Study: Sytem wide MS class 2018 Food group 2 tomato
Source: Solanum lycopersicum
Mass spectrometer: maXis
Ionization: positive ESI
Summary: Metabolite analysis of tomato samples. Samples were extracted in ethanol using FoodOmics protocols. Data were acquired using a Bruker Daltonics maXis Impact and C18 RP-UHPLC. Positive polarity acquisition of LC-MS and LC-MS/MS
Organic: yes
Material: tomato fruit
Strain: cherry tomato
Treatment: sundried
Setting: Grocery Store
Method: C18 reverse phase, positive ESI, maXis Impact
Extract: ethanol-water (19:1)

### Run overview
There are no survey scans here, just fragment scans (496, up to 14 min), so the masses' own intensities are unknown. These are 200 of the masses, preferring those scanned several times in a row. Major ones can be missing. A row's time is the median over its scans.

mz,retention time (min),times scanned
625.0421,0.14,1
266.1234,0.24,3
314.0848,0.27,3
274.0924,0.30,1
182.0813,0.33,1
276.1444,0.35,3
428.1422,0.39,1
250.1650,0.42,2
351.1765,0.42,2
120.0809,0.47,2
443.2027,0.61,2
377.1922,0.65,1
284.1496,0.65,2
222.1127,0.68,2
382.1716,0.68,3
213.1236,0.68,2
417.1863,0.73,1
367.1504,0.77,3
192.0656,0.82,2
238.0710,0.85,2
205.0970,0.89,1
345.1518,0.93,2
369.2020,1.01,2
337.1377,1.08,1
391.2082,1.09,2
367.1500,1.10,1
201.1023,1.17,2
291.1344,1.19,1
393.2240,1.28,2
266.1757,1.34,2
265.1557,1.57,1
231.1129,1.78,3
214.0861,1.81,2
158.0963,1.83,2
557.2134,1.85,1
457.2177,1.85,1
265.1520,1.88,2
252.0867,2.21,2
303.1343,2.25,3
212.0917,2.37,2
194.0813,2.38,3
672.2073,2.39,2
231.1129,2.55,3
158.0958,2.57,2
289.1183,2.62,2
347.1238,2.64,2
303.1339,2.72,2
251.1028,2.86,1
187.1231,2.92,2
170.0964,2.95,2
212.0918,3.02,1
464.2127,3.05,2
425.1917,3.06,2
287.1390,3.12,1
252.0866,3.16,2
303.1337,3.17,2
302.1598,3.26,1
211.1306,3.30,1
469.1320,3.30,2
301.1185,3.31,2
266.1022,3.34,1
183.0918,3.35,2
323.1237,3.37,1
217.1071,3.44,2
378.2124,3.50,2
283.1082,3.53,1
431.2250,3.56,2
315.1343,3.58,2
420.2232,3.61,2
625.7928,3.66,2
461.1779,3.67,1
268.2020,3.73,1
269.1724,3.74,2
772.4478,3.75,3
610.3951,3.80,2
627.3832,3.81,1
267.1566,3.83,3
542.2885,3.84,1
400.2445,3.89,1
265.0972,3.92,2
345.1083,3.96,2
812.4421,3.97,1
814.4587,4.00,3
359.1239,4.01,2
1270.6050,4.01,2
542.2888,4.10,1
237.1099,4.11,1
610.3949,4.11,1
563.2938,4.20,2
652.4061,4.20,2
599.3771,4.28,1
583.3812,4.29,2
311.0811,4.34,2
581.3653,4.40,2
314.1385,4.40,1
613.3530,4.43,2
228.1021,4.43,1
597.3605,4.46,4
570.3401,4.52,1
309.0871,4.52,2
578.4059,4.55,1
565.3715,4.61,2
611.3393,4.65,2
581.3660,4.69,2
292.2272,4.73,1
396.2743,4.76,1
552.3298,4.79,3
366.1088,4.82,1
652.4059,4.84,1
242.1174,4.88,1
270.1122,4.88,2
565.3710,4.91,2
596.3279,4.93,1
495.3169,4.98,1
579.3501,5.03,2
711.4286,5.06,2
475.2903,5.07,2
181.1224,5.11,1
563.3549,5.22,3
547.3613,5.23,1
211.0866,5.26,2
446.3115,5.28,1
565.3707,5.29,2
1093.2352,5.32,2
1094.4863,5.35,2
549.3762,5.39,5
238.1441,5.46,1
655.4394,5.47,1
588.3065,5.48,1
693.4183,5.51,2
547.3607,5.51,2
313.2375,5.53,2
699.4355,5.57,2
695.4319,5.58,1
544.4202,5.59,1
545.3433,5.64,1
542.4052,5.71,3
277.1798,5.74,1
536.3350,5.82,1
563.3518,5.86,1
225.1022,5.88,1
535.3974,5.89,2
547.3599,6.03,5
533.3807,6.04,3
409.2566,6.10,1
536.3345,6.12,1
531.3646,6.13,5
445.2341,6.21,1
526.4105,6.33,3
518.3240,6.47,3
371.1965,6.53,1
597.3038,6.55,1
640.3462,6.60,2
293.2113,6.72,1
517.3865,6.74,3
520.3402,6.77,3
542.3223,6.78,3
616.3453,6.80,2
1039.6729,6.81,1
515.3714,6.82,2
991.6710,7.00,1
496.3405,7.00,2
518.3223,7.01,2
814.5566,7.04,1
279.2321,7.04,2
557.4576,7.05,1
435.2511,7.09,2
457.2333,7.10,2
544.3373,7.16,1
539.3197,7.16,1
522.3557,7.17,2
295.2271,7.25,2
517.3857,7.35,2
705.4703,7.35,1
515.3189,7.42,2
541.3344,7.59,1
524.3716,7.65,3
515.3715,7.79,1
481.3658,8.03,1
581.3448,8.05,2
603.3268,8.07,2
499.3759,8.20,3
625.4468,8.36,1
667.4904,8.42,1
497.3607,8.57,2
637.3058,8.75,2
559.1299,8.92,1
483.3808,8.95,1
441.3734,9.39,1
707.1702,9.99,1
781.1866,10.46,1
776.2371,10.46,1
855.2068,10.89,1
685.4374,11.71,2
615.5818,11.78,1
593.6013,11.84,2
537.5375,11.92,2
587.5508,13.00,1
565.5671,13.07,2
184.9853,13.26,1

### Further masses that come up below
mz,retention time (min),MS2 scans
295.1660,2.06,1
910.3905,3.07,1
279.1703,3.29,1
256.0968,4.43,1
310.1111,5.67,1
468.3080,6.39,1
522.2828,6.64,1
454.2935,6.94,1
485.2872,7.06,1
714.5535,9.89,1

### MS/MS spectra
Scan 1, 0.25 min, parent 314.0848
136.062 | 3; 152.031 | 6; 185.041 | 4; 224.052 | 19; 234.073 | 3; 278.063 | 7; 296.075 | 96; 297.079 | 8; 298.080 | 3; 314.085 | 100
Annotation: [M+Na]+ of C11H17NO8; a weak lead is N-Fructosyl pyroglutamate, O=C(O)C1CCC(=O)N1CC1(O)OC(CO)C(O)C1O or something close to it. (p = 0.54).
Possible structures for C11H17NO8 [M+Na]+ (probability):
- N-Fructosyl pyroglutamate, O=C(O)C1CCC(=O)N1CC1(O)OC(CO)C(O)C1O: 18%
- O=C(O)C1CCC(=O)N1CC1(O)OCC(O)C(O)C1O: 9%
- not listed: 73%
Peak formulas, by exact mass:
- m/z 152.031 C5H7NNaO3+ (C6H10O5 lost)
- m/z 224.052 C8H11NNaO5+ (C3H6O3 lost)
- m/z 296.075 C11H15NNaO7+ (H2O lost)
- m/z 314.085 C11H17NNaO8+ precursor

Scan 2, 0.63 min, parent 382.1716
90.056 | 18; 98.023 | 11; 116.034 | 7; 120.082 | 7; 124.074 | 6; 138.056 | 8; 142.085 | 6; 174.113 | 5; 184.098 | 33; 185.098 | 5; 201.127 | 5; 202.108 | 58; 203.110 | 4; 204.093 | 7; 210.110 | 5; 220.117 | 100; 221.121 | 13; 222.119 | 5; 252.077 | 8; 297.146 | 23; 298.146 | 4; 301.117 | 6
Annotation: [M+H]+ of C15H27NO10; a weak lead is CC(C)(COC1OC(CO)C(O)C(O)C1O)C(O)C(=O)NCCC(=O)O or something close to it. (p = 0.55). Likely class: Fatty Acyls.
Possible structures for C15H27NO10 [M+H]+ (probability):
- CC(C)(COC1OC(CO)C(O)C(O)C1O)C(O)C(=O)NCCC(=O)O: 23%
- not listed: 77%
Peak formulas, by exact mass:
- m/z 90.056 C3H8NO2+
- m/z 98.023 C4H4NO2+
- m/z 116.034 C4H6NO3+
- m/z 120.082 C8H10N+
- m/z 138.056 C7H8NO2+
- m/z 174.113 C8H16NO3+
- m/z 184.098 C9H14NO3+ (C6H14O7 lost)
- m/z 201.127 C14H17O+
- m/z 202.108 C9H16NO4+ (C6H12O6 lost)
- m/z 220.117 C9H18NO5+ (C6H10O5 lost)

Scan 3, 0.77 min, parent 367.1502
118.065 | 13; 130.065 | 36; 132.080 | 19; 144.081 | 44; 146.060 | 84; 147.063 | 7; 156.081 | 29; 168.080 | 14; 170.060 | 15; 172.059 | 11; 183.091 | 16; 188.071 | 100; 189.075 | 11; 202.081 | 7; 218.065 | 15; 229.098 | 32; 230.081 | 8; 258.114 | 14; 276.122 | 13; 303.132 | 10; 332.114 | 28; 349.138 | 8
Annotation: Level 2: 1-beta-D-Glucopyranosyl-L-tryptophan | C17H22N2O7 | [M+H]+ | O1C(CO)C(O)C(O)C(O)C1n1cc(CC(N)C(=O)O)c2ccccc21. Class: Nucleosides, nucleotides, and analogues > Nucleoside and nucleotide analogues.
Peak formulas, by exact mass:
- m/z 118.065 C8H8N+
- m/z 130.065 C9H8N+ indolylmethyl (quinolinium)
- m/z 132.080 C9H10N+
- m/z 144.081 C10H10N+
- m/z 146.060 C9H8NO+
- m/z 156.081 C11H10N+
- m/z 168.080 C12H10N+ (C5H13NO7 lost)
- m/z 170.060 C11H8NO+ (C6H15NO6 lost)
- m/z 183.091 C12H11N2+ (C5H12O7 lost)
- m/z 188.071 C11H10NO2+ (C6H13NO5 lost)
- m/z 218.065 C8H12NO6+ (C9H11NO lost)
- m/z 229.098 C13H13N2O2+ (C4H10O5 lost)
- m/z 230.081 C13H12NO3+ (C4H11NO4 lost)
- m/z 276.122 C15H18NO4+ (C2H5NO3 lost)
- m/z 303.132 C13H21NO7+•

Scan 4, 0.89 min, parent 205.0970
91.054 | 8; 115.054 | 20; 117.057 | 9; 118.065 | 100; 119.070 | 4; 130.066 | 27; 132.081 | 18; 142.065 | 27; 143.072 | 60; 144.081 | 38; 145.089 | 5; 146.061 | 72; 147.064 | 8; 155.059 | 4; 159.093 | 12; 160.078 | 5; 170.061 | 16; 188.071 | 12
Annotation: Putatively Tryptophan (C11H12N2O2, [M+H]+): c12ccccc1c(CC(N)C(=O)O)c[nH]2. Compound class: Organoheterocyclic compounds / Indoles and derivatives.
Peak formulas, by exact mass:
- m/z 91.054 C7H7+ (C4H6N2O2 lost)
- m/z 115.054 C9H7+ (C2H6N2O2 lost)
- m/z 118.065 C8H8N+ (piece *c1c[nH]c2ccccc12)
- m/z 130.066 C9H8N+ indolylmethyl (quinolinium)
- m/z 132.081 C9H10N+ (piece *Cc1c[nH]c2ccccc12)
- m/z 142.065 C10H8N+ (CH5NO2 lost)
- m/z 144.081 C10H10N+ (CH3NO2 lost)
- m/z 146.061 C9H8NO+ (C2H5NO lost)
- m/z 170.061 C11H8NO+ (H2O + NH3 lost)
- m/z 188.071 C11H10NO2+ (NH3 lost)

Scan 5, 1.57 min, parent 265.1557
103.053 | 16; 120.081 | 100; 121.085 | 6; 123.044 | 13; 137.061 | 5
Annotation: [M+H]+ of C14H20N2O3; a weak lead is Phenylalanylvaline, CC(C)C(NC(=O)C(N)Cc1ccccc1)C(=O)O or something close to it. (p = 0.53). Likely class: Carboxylic acids and derivatives.
Peak formulas, by exact mass:
- m/z 120.081 C8H10N+ (C6H11NO3 lost)
- m/z 123.044 C7H7O2+ (C7H14N2O lost)

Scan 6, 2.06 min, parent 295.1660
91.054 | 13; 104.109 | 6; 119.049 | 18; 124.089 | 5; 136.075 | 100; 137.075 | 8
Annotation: [M+H]+ of C15H22N2O4: H-Tyr-Leu-OH, CC(C)CC(NC(=O)C(N)Cc1ccc(O)cc1)C(=O)O, or an isomer much like it. (p = 0.95). Likely class: Carboxylic acids and derivatives.
Possible structures for C15H22N2O4 [M+H]+ (probability):
- H-Tyr-Leu-OH, CC(C)CC(NC(=O)C(N)Cc1ccc(O)cc1)C(=O)O: 40%
- H-Tyr-Ile-OH, CCC(C)C(NC(=O)C(N)Cc1ccc(O)cc1)C(=O)O: 9%
- not listed: 51%
Peak formulas, by exact mass:
- m/z 91.054 C7H7+
- m/z 119.049 C8H7O+ (C7H16N2O3 lost)
- m/z 136.075 C8H10NO+ (C7H13NO3 lost)

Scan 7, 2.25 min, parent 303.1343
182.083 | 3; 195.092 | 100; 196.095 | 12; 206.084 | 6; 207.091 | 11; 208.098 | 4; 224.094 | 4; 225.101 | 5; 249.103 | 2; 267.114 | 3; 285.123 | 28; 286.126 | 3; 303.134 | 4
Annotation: [M+H]+ of C16H18N2O4; best candidate, uncertain: Aspergillspin B, OCC(O)C(O)CC(O)c1nccc2c1[nH]c1ccccc12. (p = 0.63). Likely class: Harmala alkaloids.
Possible structures for C16H18N2O4 [M+H]+ (probability):
- Aspergillspin B, OCC(O)C(O)CC(O)c1nccc2c1[nH]c1ccccc12: 63%
- not listed: 37%
Peak formulas, by exact mass:
- m/z 195.092 C13H11N2+ (C3H8O4 lost)
- m/z 207.091 C14H11N2+
- m/z 208.098 C11H14NO3+ (C5H5NO lost)
- m/z 285.123 C16H17N2O3+ (H2O lost)
- m/z 303.134 C16H19N2O4+ precursor

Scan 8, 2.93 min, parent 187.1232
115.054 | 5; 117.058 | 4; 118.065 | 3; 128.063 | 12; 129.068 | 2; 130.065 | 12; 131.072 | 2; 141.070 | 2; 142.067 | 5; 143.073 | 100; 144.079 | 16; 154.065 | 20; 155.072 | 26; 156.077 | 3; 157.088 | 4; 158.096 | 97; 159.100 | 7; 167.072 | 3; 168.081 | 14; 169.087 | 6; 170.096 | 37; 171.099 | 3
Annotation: [M+H]+ of C12H14N2; best candidate, uncertain: Tetrahydroharman, CC1NCCc2c1[nH]c1ccccc21. (p = 0.63).
Possible structures for C12H14N2 [M+H]+ (probability):
- Tetrahydroharman, CC1NCCc2c1[nH]c1ccccc21: 63%
- 1-methyl-2,3,4,5-tetrahydro-1H-pyrido[4,3-b]indole, CC1NCCc2[nH]c3ccccc3c21: 6%
- not listed: 31%
Peak formulas, by exact mass:
- m/z 115.054 C9H7+ (C3H8N2 lost)
- m/z 130.065 C9H8N+ (C3H7N lost)
- m/z 143.073 C10H9N+•
- m/z 155.072 C11H9N+•
- m/z 158.096 C11H12N+ (CH3N lost)
- m/z 170.096 C12H12N+ (NH3 lost)

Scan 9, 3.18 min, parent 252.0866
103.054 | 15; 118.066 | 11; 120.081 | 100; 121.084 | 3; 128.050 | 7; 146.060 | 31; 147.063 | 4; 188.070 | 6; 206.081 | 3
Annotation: [M+H]+ of C12H13NO5; best candidate, uncertain: n-carboxyacetyl-d-phenylalanine, O=C(O)CC(=O)NC(Cc1ccccc1)C(=O)O. (p = 0.52).
Possible structures for C12H13NO5 [M+H]+ (probability):
- n-carboxyacetyl-d-phenylalanine, O=C(O)CC(=O)NC(Cc1ccccc1)C(=O)O: 52%
- not listed: 48%
Peak formulas, by exact mass:
- m/z 103.054 C8H7+ (C4H7NO5 lost)
- m/z 118.066 C8H8N+ (C4H6O5 lost)
- m/z 120.081 C8H10N+ (C4H4O5 lost)
- m/z 128.050 C9H6N+ (C3H8O5 lost)
- m/z 146.060 C9H8NO+ (C3H6O4 lost)

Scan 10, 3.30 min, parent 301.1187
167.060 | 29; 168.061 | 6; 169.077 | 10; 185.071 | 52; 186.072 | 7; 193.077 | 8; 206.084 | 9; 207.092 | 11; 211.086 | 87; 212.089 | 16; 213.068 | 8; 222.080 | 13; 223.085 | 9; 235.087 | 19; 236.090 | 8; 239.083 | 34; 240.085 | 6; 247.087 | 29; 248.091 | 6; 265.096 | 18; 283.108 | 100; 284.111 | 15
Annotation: [M+H]+ of C16H16N2O4; best candidate, uncertain: 3,4,5-trihydroxy-1-(9H-pyrido[3,4-b]indol-1-yl)pentan-1-one, O=C(CC(O)C(O)CO)c1nccc2c1[nH]c1ccccc12. (p = 0.53). Likely class: Harmala alkaloids.
Possible structures for C16H16N2O4 [M+H]+ (probability):
- 3,4,5-trihydroxy-1-(9H-pyrido[3,4-b]indol-1-yl)pentan-1-one, O=C(CC(O)C(O)CO)c1nccc2c1[nH]c1ccccc12: 53%
- not listed: 47%
Peak formulas, by exact mass:
- m/z 167.060 C11H7N2+ (C5H10O4 lost)
- m/z 169.077 C11H9N2+ (C5H8O4 lost)
- m/z 185.071 C11H9N2O+ (C5H8O3 lost)
- m/z 193.077 C13H9N2+ (C3H8O4 lost)
- m/z 207.092 C14H11N2+ (C2H6O4 lost)
- m/z 211.086 C13H11N2O+ (C3H6O3 lost)
- m/z 235.087 C15H11N2O+
- m/z 247.087 C16H11N2O+ (3 H2O lost)
- m/z 265.096 C16H13N2O2+ (2 H2O lost)
- m/z 283.108 C16H15N2O3+ (H2O lost)

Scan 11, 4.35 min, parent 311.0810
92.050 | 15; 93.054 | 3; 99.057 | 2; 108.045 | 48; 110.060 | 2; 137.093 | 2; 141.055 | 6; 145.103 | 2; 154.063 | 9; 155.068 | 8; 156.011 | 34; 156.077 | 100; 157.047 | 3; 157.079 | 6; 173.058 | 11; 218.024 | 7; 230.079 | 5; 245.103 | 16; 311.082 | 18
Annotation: [M+H]+, C12H14N4O4S, COc1cc(NS(=O)(=O)c2ccc(N)cc2)nc(OC)n1, Sulfadimethoxine [level 2] The spectrum does not separate it from Sulfadoxine (COc1ncnc(NS(=O)(=O)c2ccc(N)cc2)c1OC). Class: Benzenoids / Benzene and substituted derivatives.
Peak formulas, by exact mass:
- m/z 92.050 C6H6N+
- m/z 108.045 C6H6NO+
- m/z 110.060 C6H8NO+
- m/z 141.055 C7H9O3+ (C5H6N4OS lost)
- m/z 156.011 C6H6NO2S+ (C6H9N3O2 lost)
- m/z 156.077 C6H10N3O2+ (C6H5NO2S lost)
- m/z 173.058 C9H7N3O+•
- m/z 218.024 C6H8N3O4S+ (C6H7N lost)
- m/z 245.103 C12H13N4O2+ (H2O2S lost)
- m/z 311.082 C12H15N4O4S+ precursor

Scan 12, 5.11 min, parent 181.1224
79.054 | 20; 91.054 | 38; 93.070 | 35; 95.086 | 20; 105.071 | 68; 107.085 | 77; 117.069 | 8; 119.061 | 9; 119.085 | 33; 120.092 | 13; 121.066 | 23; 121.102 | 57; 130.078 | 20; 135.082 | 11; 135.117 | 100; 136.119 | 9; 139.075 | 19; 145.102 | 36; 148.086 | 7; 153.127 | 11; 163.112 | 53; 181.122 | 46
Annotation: [M+H]+ of C11H16O2, probably Dihydroactinidiolide, CC1(C)CCCC2(C)OC(=O)C=C12. (p = 0.81). Likely class: Benzofurans.
Possible structures for C11H16O2 [M+H]+ (probability):
- Dihydroactinidiolide, CC1(C)CCCC2(C)OC(=O)C=C12: 81%
- not listed: 19%
Peak formulas, by exact mass:
- m/z 79.054 C6H7+ (C5H10O2 lost)
- m/z 91.054 C7H7+ (C4H10O2 lost)
- m/z 93.070 C7H9+ (C4H8O2 lost)
- m/z 95.086 C7H11+ (C4H6O2 lost)
- m/z 105.071 C8H9+ (C3H8O2 lost)
- m/z 107.085 C8H11+ (C3H6O2 lost)
- m/z 119.085 C9H11+ (C2H6O2 lost)
- m/z 121.102 C9H13+ (C2H4O2 lost)
- m/z 130.078 C10H10+•
- m/z 135.117 C10H15+ (CH2O2 lost)
- m/z 139.075 C8H11O2+ (C3H6 lost)
- m/z 145.102 C11H13+ (2 H2O lost)
- m/z 153.127 C10H17O+ (CO lost)
- m/z 163.112 C11H15O+ (H2O lost)
- m/z 181.122 C11H17O2+ precursor

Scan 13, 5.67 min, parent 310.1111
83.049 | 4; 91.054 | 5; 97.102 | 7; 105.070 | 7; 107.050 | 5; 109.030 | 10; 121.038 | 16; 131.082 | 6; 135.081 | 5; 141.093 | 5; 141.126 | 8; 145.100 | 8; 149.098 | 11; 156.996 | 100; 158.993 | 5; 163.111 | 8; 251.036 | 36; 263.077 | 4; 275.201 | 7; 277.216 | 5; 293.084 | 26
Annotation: [M+NH4]+ of C15H16O4S; best candidate, uncertain: 4-((4-Isopropoxyphenyl)sulfonyl)phenol, CC(C)Oc1ccc(S(=O)(=O)c2ccc(O)cc2)cc1. This ion alone may not settle the call. (p = 0.52).
Peak formulas, by exact mass:
- m/z 83.049 C5H7O+
- m/z 91.054 C7H7+
- m/z 97.102 C7H13+
- m/z 105.070 C8H9+
- m/z 107.050 C7H7O+
- m/z 156.996 C6H5O3S+ (C9H15NO lost)
- m/z 163.111 C11H15O+ (C4H5NO3S lost)
- m/z 251.036 C12H11O4S+ (C3H9N lost)
- m/z 293.084 C15H17O4S+ (NH3 lost)

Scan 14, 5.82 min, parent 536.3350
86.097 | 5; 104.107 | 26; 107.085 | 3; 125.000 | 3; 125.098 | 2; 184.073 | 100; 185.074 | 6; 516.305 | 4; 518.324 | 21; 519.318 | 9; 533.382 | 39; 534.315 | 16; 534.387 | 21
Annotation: Tentatively the lipid LPC 18:2;O (C26H50NO8P, [M+H]+). (p = 0.88).
Peak formulas, by exact mass:
- m/z 86.097 C5H12N+
- m/z 104.107 C5H14NO+
- m/z 184.073 C5H15NO4P+
- m/z 518.324 C26H49NO7P+ (H2O lost)

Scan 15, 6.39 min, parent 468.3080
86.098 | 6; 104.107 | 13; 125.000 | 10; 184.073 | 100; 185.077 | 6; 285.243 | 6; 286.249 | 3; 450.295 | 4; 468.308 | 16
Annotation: [M+H]+ of LPC 14:0, C22H46NO7P (rule-based lipid annotation).
Peak formulas, by exact mass:
- m/z 104.107 C5H14NO+
- m/z 125.000 C2H6O4P+
- m/z 184.073 C5H15NO4P+
- m/z 285.243 C17H33O3+ (C5H14NO4P lost)
- m/z 468.308 C22H47NO7P+ precursor

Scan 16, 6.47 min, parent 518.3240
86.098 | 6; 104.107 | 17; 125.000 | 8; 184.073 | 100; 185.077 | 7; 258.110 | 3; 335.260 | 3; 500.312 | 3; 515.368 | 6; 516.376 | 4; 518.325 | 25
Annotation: lysophosphatidylcholine; LPC 18:3; C26H48NO7P; [M+H]+.
Peak formulas, by exact mass:
- m/z 104.107 C5H14NO+
- m/z 125.000 C2H6O4P+
- m/z 184.073 C5H15NO4P+
- m/z 518.325 C26H49NO7P+ precursor

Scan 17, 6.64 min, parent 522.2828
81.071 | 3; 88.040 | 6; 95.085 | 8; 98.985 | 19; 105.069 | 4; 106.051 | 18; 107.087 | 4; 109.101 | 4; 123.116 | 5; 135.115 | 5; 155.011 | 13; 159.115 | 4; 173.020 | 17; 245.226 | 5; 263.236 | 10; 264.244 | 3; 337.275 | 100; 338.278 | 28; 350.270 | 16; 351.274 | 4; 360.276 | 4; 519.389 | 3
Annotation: Tentatively the lipid LPS 18:2 (C24H44NO9P, [M+H]+). (p = 0.53).
Peak formulas, by exact mass:
- m/z 88.040 C3H6NO2+
- m/z 95.085 C7H11+
- m/z 105.069 C8H9+
- m/z 106.051 C3H8NO3+
- m/z 123.116 C9H15+
- m/z 155.011 C3H8O5P+
- m/z 245.226 C18H29+
- m/z 263.236 C18H31O+
- m/z 337.275 C21H37O3+ (C3H8NO6P lost)
- m/z 350.270 C21H36NO3+ (C3H9O6P lost)

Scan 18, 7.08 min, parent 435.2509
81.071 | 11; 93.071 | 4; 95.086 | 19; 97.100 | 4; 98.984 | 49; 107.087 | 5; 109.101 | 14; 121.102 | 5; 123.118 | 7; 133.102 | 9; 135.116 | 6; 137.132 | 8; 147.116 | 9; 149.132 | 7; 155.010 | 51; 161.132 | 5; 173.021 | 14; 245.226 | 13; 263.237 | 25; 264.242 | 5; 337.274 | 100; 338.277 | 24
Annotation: Tentatively the lipid LPA 18:2 (C21H39O7P, [M+H]+). (p = 0.58).
Peak formulas, by exact mass:
- m/z 95.086 C7H11+
- m/z 98.984 H4O4P+
- m/z 109.101 C8H13+
- m/z 121.102 C9H13+
- m/z 133.102 C10H13+
- m/z 135.116 C10H15+
- m/z 137.132 C10H17+
- m/z 149.132 C11H17+
- m/z 155.010 C3H8O5P+
- m/z 161.132 C12H17+
- m/z 173.021 C3H10O6P+
- m/z 245.226 C18H29+
- m/z 263.237 C18H31O+ (C3H9O6P lost)
- m/z 337.274 C21H37O3+ (H3PO4 lost)

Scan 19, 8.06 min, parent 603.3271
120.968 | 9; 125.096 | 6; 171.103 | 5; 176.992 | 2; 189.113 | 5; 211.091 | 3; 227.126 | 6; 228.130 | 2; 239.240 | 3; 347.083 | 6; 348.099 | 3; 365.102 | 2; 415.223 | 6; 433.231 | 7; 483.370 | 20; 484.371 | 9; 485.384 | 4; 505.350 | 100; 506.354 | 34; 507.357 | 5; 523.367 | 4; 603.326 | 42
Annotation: Tentatively the lipid PA 25:1;O2 (C28H53O10P, [M+Na]+). This ion alone may not settle the call. (p = 0.91).
Peak formulas, by exact mass:
- m/z 120.968 C2H2O4P+
- m/z 125.096 C8H13O+
- m/z 189.113 C9H17O4+
- m/z 415.223 C19H37NaO6P+ (C9H16O4 lost)
- m/z 433.231 C19H39NaO7P+ (C9H14O3 lost)
- m/z 505.350 C28H50NaO6+ (H3PO4 lost)
- m/z 603.326 C28H53NaO10P+ precursor

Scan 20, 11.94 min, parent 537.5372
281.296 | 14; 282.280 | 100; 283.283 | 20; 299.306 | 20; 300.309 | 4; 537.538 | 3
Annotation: [M+H]+ of C34H68N2O2; a weak lead is N-[2-(hexadecanoylamino)ethyl]hexadecanamide, CCCCCCCCCCCCCCCC(=O)NCCNC(=O)CCCCCCCCCCCCCCC or something close to it. (p = 0.68). Likely class: Fatty Acyls.
Peak formulas, by exact mass:
- m/z 281.296 C18H37N2+
- m/z 282.280 C18H36NO+
- m/z 299.306 C18H39N2O+
- m/z 537.538 C34H69N2O2+ precursor

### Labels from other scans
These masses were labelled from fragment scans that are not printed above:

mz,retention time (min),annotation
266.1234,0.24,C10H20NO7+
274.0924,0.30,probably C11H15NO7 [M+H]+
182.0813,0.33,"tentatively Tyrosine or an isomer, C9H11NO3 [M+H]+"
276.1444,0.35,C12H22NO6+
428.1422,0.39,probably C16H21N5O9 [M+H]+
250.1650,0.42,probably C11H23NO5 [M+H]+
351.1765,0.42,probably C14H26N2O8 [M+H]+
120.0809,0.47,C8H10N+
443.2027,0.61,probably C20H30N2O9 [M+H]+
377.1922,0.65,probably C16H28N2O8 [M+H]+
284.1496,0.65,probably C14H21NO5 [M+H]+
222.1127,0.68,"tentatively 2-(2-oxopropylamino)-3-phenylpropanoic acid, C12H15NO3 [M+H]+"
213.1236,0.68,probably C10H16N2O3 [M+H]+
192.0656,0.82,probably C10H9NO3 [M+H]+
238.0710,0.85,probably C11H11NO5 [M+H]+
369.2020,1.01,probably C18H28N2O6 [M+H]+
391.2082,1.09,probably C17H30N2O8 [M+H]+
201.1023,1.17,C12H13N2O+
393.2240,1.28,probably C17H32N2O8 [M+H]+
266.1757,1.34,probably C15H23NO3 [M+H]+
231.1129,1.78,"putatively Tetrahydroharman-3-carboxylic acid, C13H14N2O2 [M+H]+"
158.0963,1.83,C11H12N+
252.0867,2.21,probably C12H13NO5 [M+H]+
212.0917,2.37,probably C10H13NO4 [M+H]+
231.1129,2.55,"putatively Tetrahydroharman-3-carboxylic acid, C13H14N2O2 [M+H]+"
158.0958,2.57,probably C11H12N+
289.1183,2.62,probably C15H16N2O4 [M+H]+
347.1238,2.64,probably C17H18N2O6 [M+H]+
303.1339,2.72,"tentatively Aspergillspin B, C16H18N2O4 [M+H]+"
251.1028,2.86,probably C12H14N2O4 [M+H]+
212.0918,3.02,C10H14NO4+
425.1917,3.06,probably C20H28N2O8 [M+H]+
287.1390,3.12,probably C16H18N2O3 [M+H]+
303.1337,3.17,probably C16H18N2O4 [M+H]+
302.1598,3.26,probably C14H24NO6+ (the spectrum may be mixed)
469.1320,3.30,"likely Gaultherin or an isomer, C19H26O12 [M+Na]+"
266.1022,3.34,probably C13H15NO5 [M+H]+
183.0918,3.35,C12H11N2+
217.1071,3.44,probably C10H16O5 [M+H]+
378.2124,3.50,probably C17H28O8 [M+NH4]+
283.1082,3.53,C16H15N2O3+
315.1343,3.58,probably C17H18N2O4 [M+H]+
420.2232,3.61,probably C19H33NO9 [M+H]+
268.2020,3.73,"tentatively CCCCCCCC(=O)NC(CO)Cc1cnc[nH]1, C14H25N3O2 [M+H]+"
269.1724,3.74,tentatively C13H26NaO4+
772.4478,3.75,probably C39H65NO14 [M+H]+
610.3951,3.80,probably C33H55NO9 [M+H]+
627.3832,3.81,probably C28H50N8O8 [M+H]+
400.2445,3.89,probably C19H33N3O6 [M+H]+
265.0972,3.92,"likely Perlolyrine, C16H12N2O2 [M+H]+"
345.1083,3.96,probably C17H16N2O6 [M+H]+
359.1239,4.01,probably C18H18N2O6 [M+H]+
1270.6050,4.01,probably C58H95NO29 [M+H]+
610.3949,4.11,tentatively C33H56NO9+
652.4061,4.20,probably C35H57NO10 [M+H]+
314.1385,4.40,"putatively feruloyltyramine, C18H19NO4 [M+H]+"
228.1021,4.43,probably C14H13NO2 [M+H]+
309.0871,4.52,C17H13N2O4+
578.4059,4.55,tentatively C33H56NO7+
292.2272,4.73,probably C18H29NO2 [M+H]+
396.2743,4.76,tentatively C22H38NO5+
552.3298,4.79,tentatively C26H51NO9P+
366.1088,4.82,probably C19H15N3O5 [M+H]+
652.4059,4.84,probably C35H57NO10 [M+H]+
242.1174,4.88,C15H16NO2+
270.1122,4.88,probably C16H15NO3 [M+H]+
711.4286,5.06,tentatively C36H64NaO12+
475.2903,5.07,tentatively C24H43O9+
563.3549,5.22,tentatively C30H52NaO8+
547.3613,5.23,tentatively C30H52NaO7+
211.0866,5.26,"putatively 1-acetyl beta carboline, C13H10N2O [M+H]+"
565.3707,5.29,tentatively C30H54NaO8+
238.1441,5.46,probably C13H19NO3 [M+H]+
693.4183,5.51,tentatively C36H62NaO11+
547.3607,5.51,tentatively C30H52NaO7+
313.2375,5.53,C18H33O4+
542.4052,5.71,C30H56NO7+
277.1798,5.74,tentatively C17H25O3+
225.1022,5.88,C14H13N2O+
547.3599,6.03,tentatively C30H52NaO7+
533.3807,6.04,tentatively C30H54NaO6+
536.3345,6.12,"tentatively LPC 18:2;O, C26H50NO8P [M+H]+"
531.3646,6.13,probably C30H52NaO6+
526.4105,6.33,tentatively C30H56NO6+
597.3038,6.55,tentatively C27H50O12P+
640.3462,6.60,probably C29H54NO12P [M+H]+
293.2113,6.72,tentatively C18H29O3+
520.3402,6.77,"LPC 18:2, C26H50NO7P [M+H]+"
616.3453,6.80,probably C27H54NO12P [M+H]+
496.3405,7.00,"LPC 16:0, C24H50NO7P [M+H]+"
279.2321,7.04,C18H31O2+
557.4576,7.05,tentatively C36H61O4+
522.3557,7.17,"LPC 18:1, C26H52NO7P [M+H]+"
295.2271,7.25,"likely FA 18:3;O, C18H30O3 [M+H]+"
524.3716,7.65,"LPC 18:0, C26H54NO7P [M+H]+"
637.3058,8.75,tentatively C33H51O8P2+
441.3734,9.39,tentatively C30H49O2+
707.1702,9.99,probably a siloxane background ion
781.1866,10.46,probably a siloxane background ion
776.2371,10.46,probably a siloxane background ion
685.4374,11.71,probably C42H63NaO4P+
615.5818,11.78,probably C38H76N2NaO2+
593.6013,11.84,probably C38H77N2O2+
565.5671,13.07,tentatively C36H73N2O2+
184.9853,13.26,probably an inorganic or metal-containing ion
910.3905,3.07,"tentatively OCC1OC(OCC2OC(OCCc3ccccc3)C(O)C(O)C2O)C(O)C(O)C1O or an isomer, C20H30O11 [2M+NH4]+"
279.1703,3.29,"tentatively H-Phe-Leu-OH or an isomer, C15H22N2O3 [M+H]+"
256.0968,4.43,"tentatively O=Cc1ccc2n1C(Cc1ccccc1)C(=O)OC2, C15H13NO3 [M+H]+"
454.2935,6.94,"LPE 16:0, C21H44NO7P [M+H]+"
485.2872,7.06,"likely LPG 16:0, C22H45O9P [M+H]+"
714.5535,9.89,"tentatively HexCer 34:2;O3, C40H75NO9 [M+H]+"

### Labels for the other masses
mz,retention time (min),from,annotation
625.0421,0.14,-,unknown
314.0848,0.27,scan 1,"tentatively N-Fructosyl pyroglutamate or an isomer, C11H17NO8 [M+Na]+"
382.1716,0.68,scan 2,"tentatively CC(C)(COC1OC(CO)C(O)C(O)C1O)C(O)C(=O)NCCC(=O)O or an isomer, C15H27NO10 [M+H]+"
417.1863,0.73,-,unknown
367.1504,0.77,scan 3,"putatively 1-beta-D-Glucopyranosyl-L-tryptophan, C17H22N2O7 [M+H]+"
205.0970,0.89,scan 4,"putatively Tryptophan, C11H12N2O2 [M+H]+"
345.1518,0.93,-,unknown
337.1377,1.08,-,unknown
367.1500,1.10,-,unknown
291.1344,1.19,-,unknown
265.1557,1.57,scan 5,"tentatively Phenylalanylvaline or an isomer, C14H20N2O3 [M+H]+"
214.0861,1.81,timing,probably [M+H-NH3]+ of the molecule that gives 231.1129 (putatively Tetrahydroharman-3-carboxylic acid)
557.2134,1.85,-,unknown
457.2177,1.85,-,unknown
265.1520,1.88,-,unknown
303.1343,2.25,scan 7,"tentatively Aspergillspin B, C16H18N2O4 [M+H]+"
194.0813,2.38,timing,probably [M+H-H2O]+ of the molecule that gives 212.0917 (C10H13NO4)
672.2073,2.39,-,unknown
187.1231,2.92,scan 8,"tentatively Tetrahydroharman, C12H14N2 [M+H]+"
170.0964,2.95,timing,probably [M+H-NH3]+ of the molecule that gives 187.1231 (tentatively Tetrahydroharman)
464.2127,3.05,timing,probably [M+NH4]+ of the molecule that gives 910.3905 (C20H30O11)
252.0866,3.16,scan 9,"tentatively n-carboxyacetyl-d-phenylalanine, C12H13NO5 [M+H]+"
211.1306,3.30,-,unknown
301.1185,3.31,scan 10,"tentatively 3,4,5-trihydroxy-1-(9H-pyrido[3,4-b]indol-1-yl)pentan-1-one, C16H16N2O4 [M+H]+"
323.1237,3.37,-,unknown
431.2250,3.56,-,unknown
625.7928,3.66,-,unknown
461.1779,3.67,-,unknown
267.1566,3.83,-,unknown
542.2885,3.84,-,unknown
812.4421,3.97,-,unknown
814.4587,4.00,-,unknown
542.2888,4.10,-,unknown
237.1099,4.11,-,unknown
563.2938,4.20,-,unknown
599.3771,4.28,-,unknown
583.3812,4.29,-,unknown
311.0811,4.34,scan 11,"putatively Sulfadimethoxine or an isomer, C12H14N4O4S [M+H]+, often an added standard"
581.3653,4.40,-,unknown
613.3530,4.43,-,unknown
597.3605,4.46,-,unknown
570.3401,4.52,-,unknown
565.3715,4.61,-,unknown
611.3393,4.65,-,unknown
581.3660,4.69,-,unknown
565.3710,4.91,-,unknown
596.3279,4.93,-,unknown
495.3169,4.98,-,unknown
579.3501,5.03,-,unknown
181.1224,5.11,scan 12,"likely Dihydroactinidiolide, C11H16O2 [M+H]+"
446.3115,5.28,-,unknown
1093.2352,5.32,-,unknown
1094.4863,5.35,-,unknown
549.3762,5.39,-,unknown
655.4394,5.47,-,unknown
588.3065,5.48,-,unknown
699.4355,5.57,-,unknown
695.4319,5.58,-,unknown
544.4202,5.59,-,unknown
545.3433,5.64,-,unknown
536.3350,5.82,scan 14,"tentatively LPC 18:2;O, C26H50NO8P [M+H]+"
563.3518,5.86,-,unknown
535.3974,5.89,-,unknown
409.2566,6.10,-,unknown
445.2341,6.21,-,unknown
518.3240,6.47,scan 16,"LPC 18:3, C26H48NO7P [M+H]+"
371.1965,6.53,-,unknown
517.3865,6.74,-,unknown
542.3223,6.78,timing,probably [M+Na]+ of the molecule that gives 520.3402 (LPC 18:2)
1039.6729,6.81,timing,probably [2M+H]+ of the molecule that gives 520.3402 (LPC 18:2)
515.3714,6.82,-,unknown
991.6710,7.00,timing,probably [2M+H]+ of the molecule that gives 496.3405 (LPC 16:0)
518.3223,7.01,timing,probably [M+Na]+ of the molecule that gives 496.3405 (LPC 16:0)
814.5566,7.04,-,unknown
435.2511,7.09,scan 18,"tentatively LPA 18:2, C21H39O7P [M+H]+"
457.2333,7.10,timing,probably [M+Na]+ of the molecule that gives 435.2511 (tentatively LPA 18:2)
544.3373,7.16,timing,probably [M+Na]+ of the molecule that gives 522.3557 (LPC 18:1)
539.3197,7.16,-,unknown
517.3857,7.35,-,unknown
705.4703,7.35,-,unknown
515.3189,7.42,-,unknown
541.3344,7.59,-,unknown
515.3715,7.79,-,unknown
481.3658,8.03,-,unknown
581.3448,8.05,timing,probably [M+H]+ of the molecule that gives 603.3268 (tentatively PA 25:1;O2)
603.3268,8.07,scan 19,"tentatively PA 25:1;O2, C28H53O10P [M+Na]+"
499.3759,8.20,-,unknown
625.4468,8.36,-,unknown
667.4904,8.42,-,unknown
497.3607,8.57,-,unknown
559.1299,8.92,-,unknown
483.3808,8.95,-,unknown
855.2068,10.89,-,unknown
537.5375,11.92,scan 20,"tentatively N-[2-(hexadecanoylamino)ethyl]hexadecanamide or an isomer, C34H68N2O2 [M+H]+, usually a lab contaminant"
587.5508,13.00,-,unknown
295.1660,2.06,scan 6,"H-Tyr-Leu-OH or an isomer, C15H22N2O4 [M+H]+"
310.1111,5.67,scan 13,"tentatively 4-((4-Isopropoxyphenyl)sulfonyl)phenol, C15H16O4S [M+NH4]+, usually a lab contaminant"
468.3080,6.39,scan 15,"LPC 14:0, C22H46NO7P [M+H]+"
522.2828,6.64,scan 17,"tentatively LPS 18:2, C24H44NO9P [M+H]+"

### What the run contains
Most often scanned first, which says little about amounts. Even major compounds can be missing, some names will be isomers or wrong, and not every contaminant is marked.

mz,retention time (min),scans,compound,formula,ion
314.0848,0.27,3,tentatively N-Fructosyl pyroglutamate or an isomer,C11H17NO8,[M+Na]+
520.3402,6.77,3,LPC 18:2,C26H50NO7P,[M+H]+
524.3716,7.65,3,LPC 18:0,C26H54NO7P,[M+H]+
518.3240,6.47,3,LPC 18:3,C26H48NO7P,[M+H]+
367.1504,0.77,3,putatively 1-beta-D-Glucopyranosyl-L-tryptophan,C17H22N2O7,[M+H]+
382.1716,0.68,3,tentatively CC(C)(COC1OC(CO)C(O)C(O)C1O)C(O)C(=O)NCCC(=O)O or an isomer,C15H27NO10,[M+H]+
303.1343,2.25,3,tentatively Aspergillspin B,C16H18N2O4,[M+H]+
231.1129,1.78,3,putatively Tetrahydroharman-3-carboxylic acid,C13H14N2O2,[M+H]+
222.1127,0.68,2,tentatively 2-(2-oxopropylamino)-3-phenylpropanoic acid,C12H15NO3,[M+H]+
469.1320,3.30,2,likely Gaultherin or an isomer,C19H26O12,[M+Na]+
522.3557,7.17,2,LPC 18:1,C26H52NO7P,[M+H]+
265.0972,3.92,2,likely Perlolyrine,C16H12N2O2,[M+H]+
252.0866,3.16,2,tentatively n-carboxyacetyl-d-phenylalanine,C12H13NO5,[M+H]+
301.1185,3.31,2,"tentatively 3,4,5-trihydroxy-1-(9H-pyrido[3,4-b]indol-1-yl)pentan-1-one",C16H16N2O4,[M+H]+
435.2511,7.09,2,tentatively LPA 18:2,C21H39O7P,[M+H]+
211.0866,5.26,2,putatively 1-acetyl beta carboline,C13H10N2O,[M+H]+
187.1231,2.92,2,tentatively Tetrahydroharman,C12H14N2,[M+H]+
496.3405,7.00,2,LPC 16:0,C24H50NO7P,[M+H]+
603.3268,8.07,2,tentatively PA 25:1;O2,C28H53O10P,[M+Na]+
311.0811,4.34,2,"putatively Sulfadimethoxine or an isomer, often an added standard",C12H14N4O4S,[M+H]+
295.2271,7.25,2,likely FA 18:3;O,C18H30O3,[M+H]+
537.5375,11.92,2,"tentatively N-[2-(hexadecanoylamino)ethyl]hexadecanamide or an isomer, usually a lab contaminant",C34H68N2O2,[M+H]+
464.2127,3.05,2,tentatively OCC1OC(OCC2OC(OCCc3ccccc3)C(O)C(O)C2O)C(O)C(O)C1O or an isomer,C20H30O11,probably [M+NH4]+
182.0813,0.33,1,tentatively Tyrosine or an isomer,C9H11NO3,[M+H]+
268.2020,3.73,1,tentatively CCCCCCCC(=O)NC(CO)Cc1cnc[nH]1,C14H25N3O2,[M+H]+
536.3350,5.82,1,tentatively LPC 18:2;O,C26H50NO8P,[M+H]+
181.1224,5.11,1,likely Dihydroactinidiolide,C11H16O2,[M+H]+
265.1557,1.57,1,tentatively Phenylalanylvaline or an isomer,C14H20N2O3,[M+H]+
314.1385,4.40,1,putatively feruloyltyramine,C18H19NO4,[M+H]+
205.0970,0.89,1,putatively Tryptophan,C11H12N2O2,[M+H]+
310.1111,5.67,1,"tentatively 4-((4-Isopropoxyphenyl)sulfonyl)phenol, usually a lab contaminant",C15H16O4S,[M+NH4]+
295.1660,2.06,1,H-Tyr-Leu-OH or an isomer,C15H22N2O4,[M+H]+
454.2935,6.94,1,LPE 16:0,C21H44NO7P,[M+H]+
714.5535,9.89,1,tentatively HexCer 34:2;O3,C40H75NO9,[M+H]+
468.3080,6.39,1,LPC 14:0,C22H46NO7P,[M+H]+
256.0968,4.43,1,tentatively O=Cc1ccc2n1C(Cc1ccccc1)C(=O)OC2,C15H13NO3,[M+H]+
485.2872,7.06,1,likely LPG 16:0,C22H45O9P,[M+H]+
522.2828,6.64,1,tentatively LPS 18:2,C24H44NO9P,[M+H]+
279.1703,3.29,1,tentatively H-Phe-Leu-OH or an isomer,C15H22N2O3,[M+H]+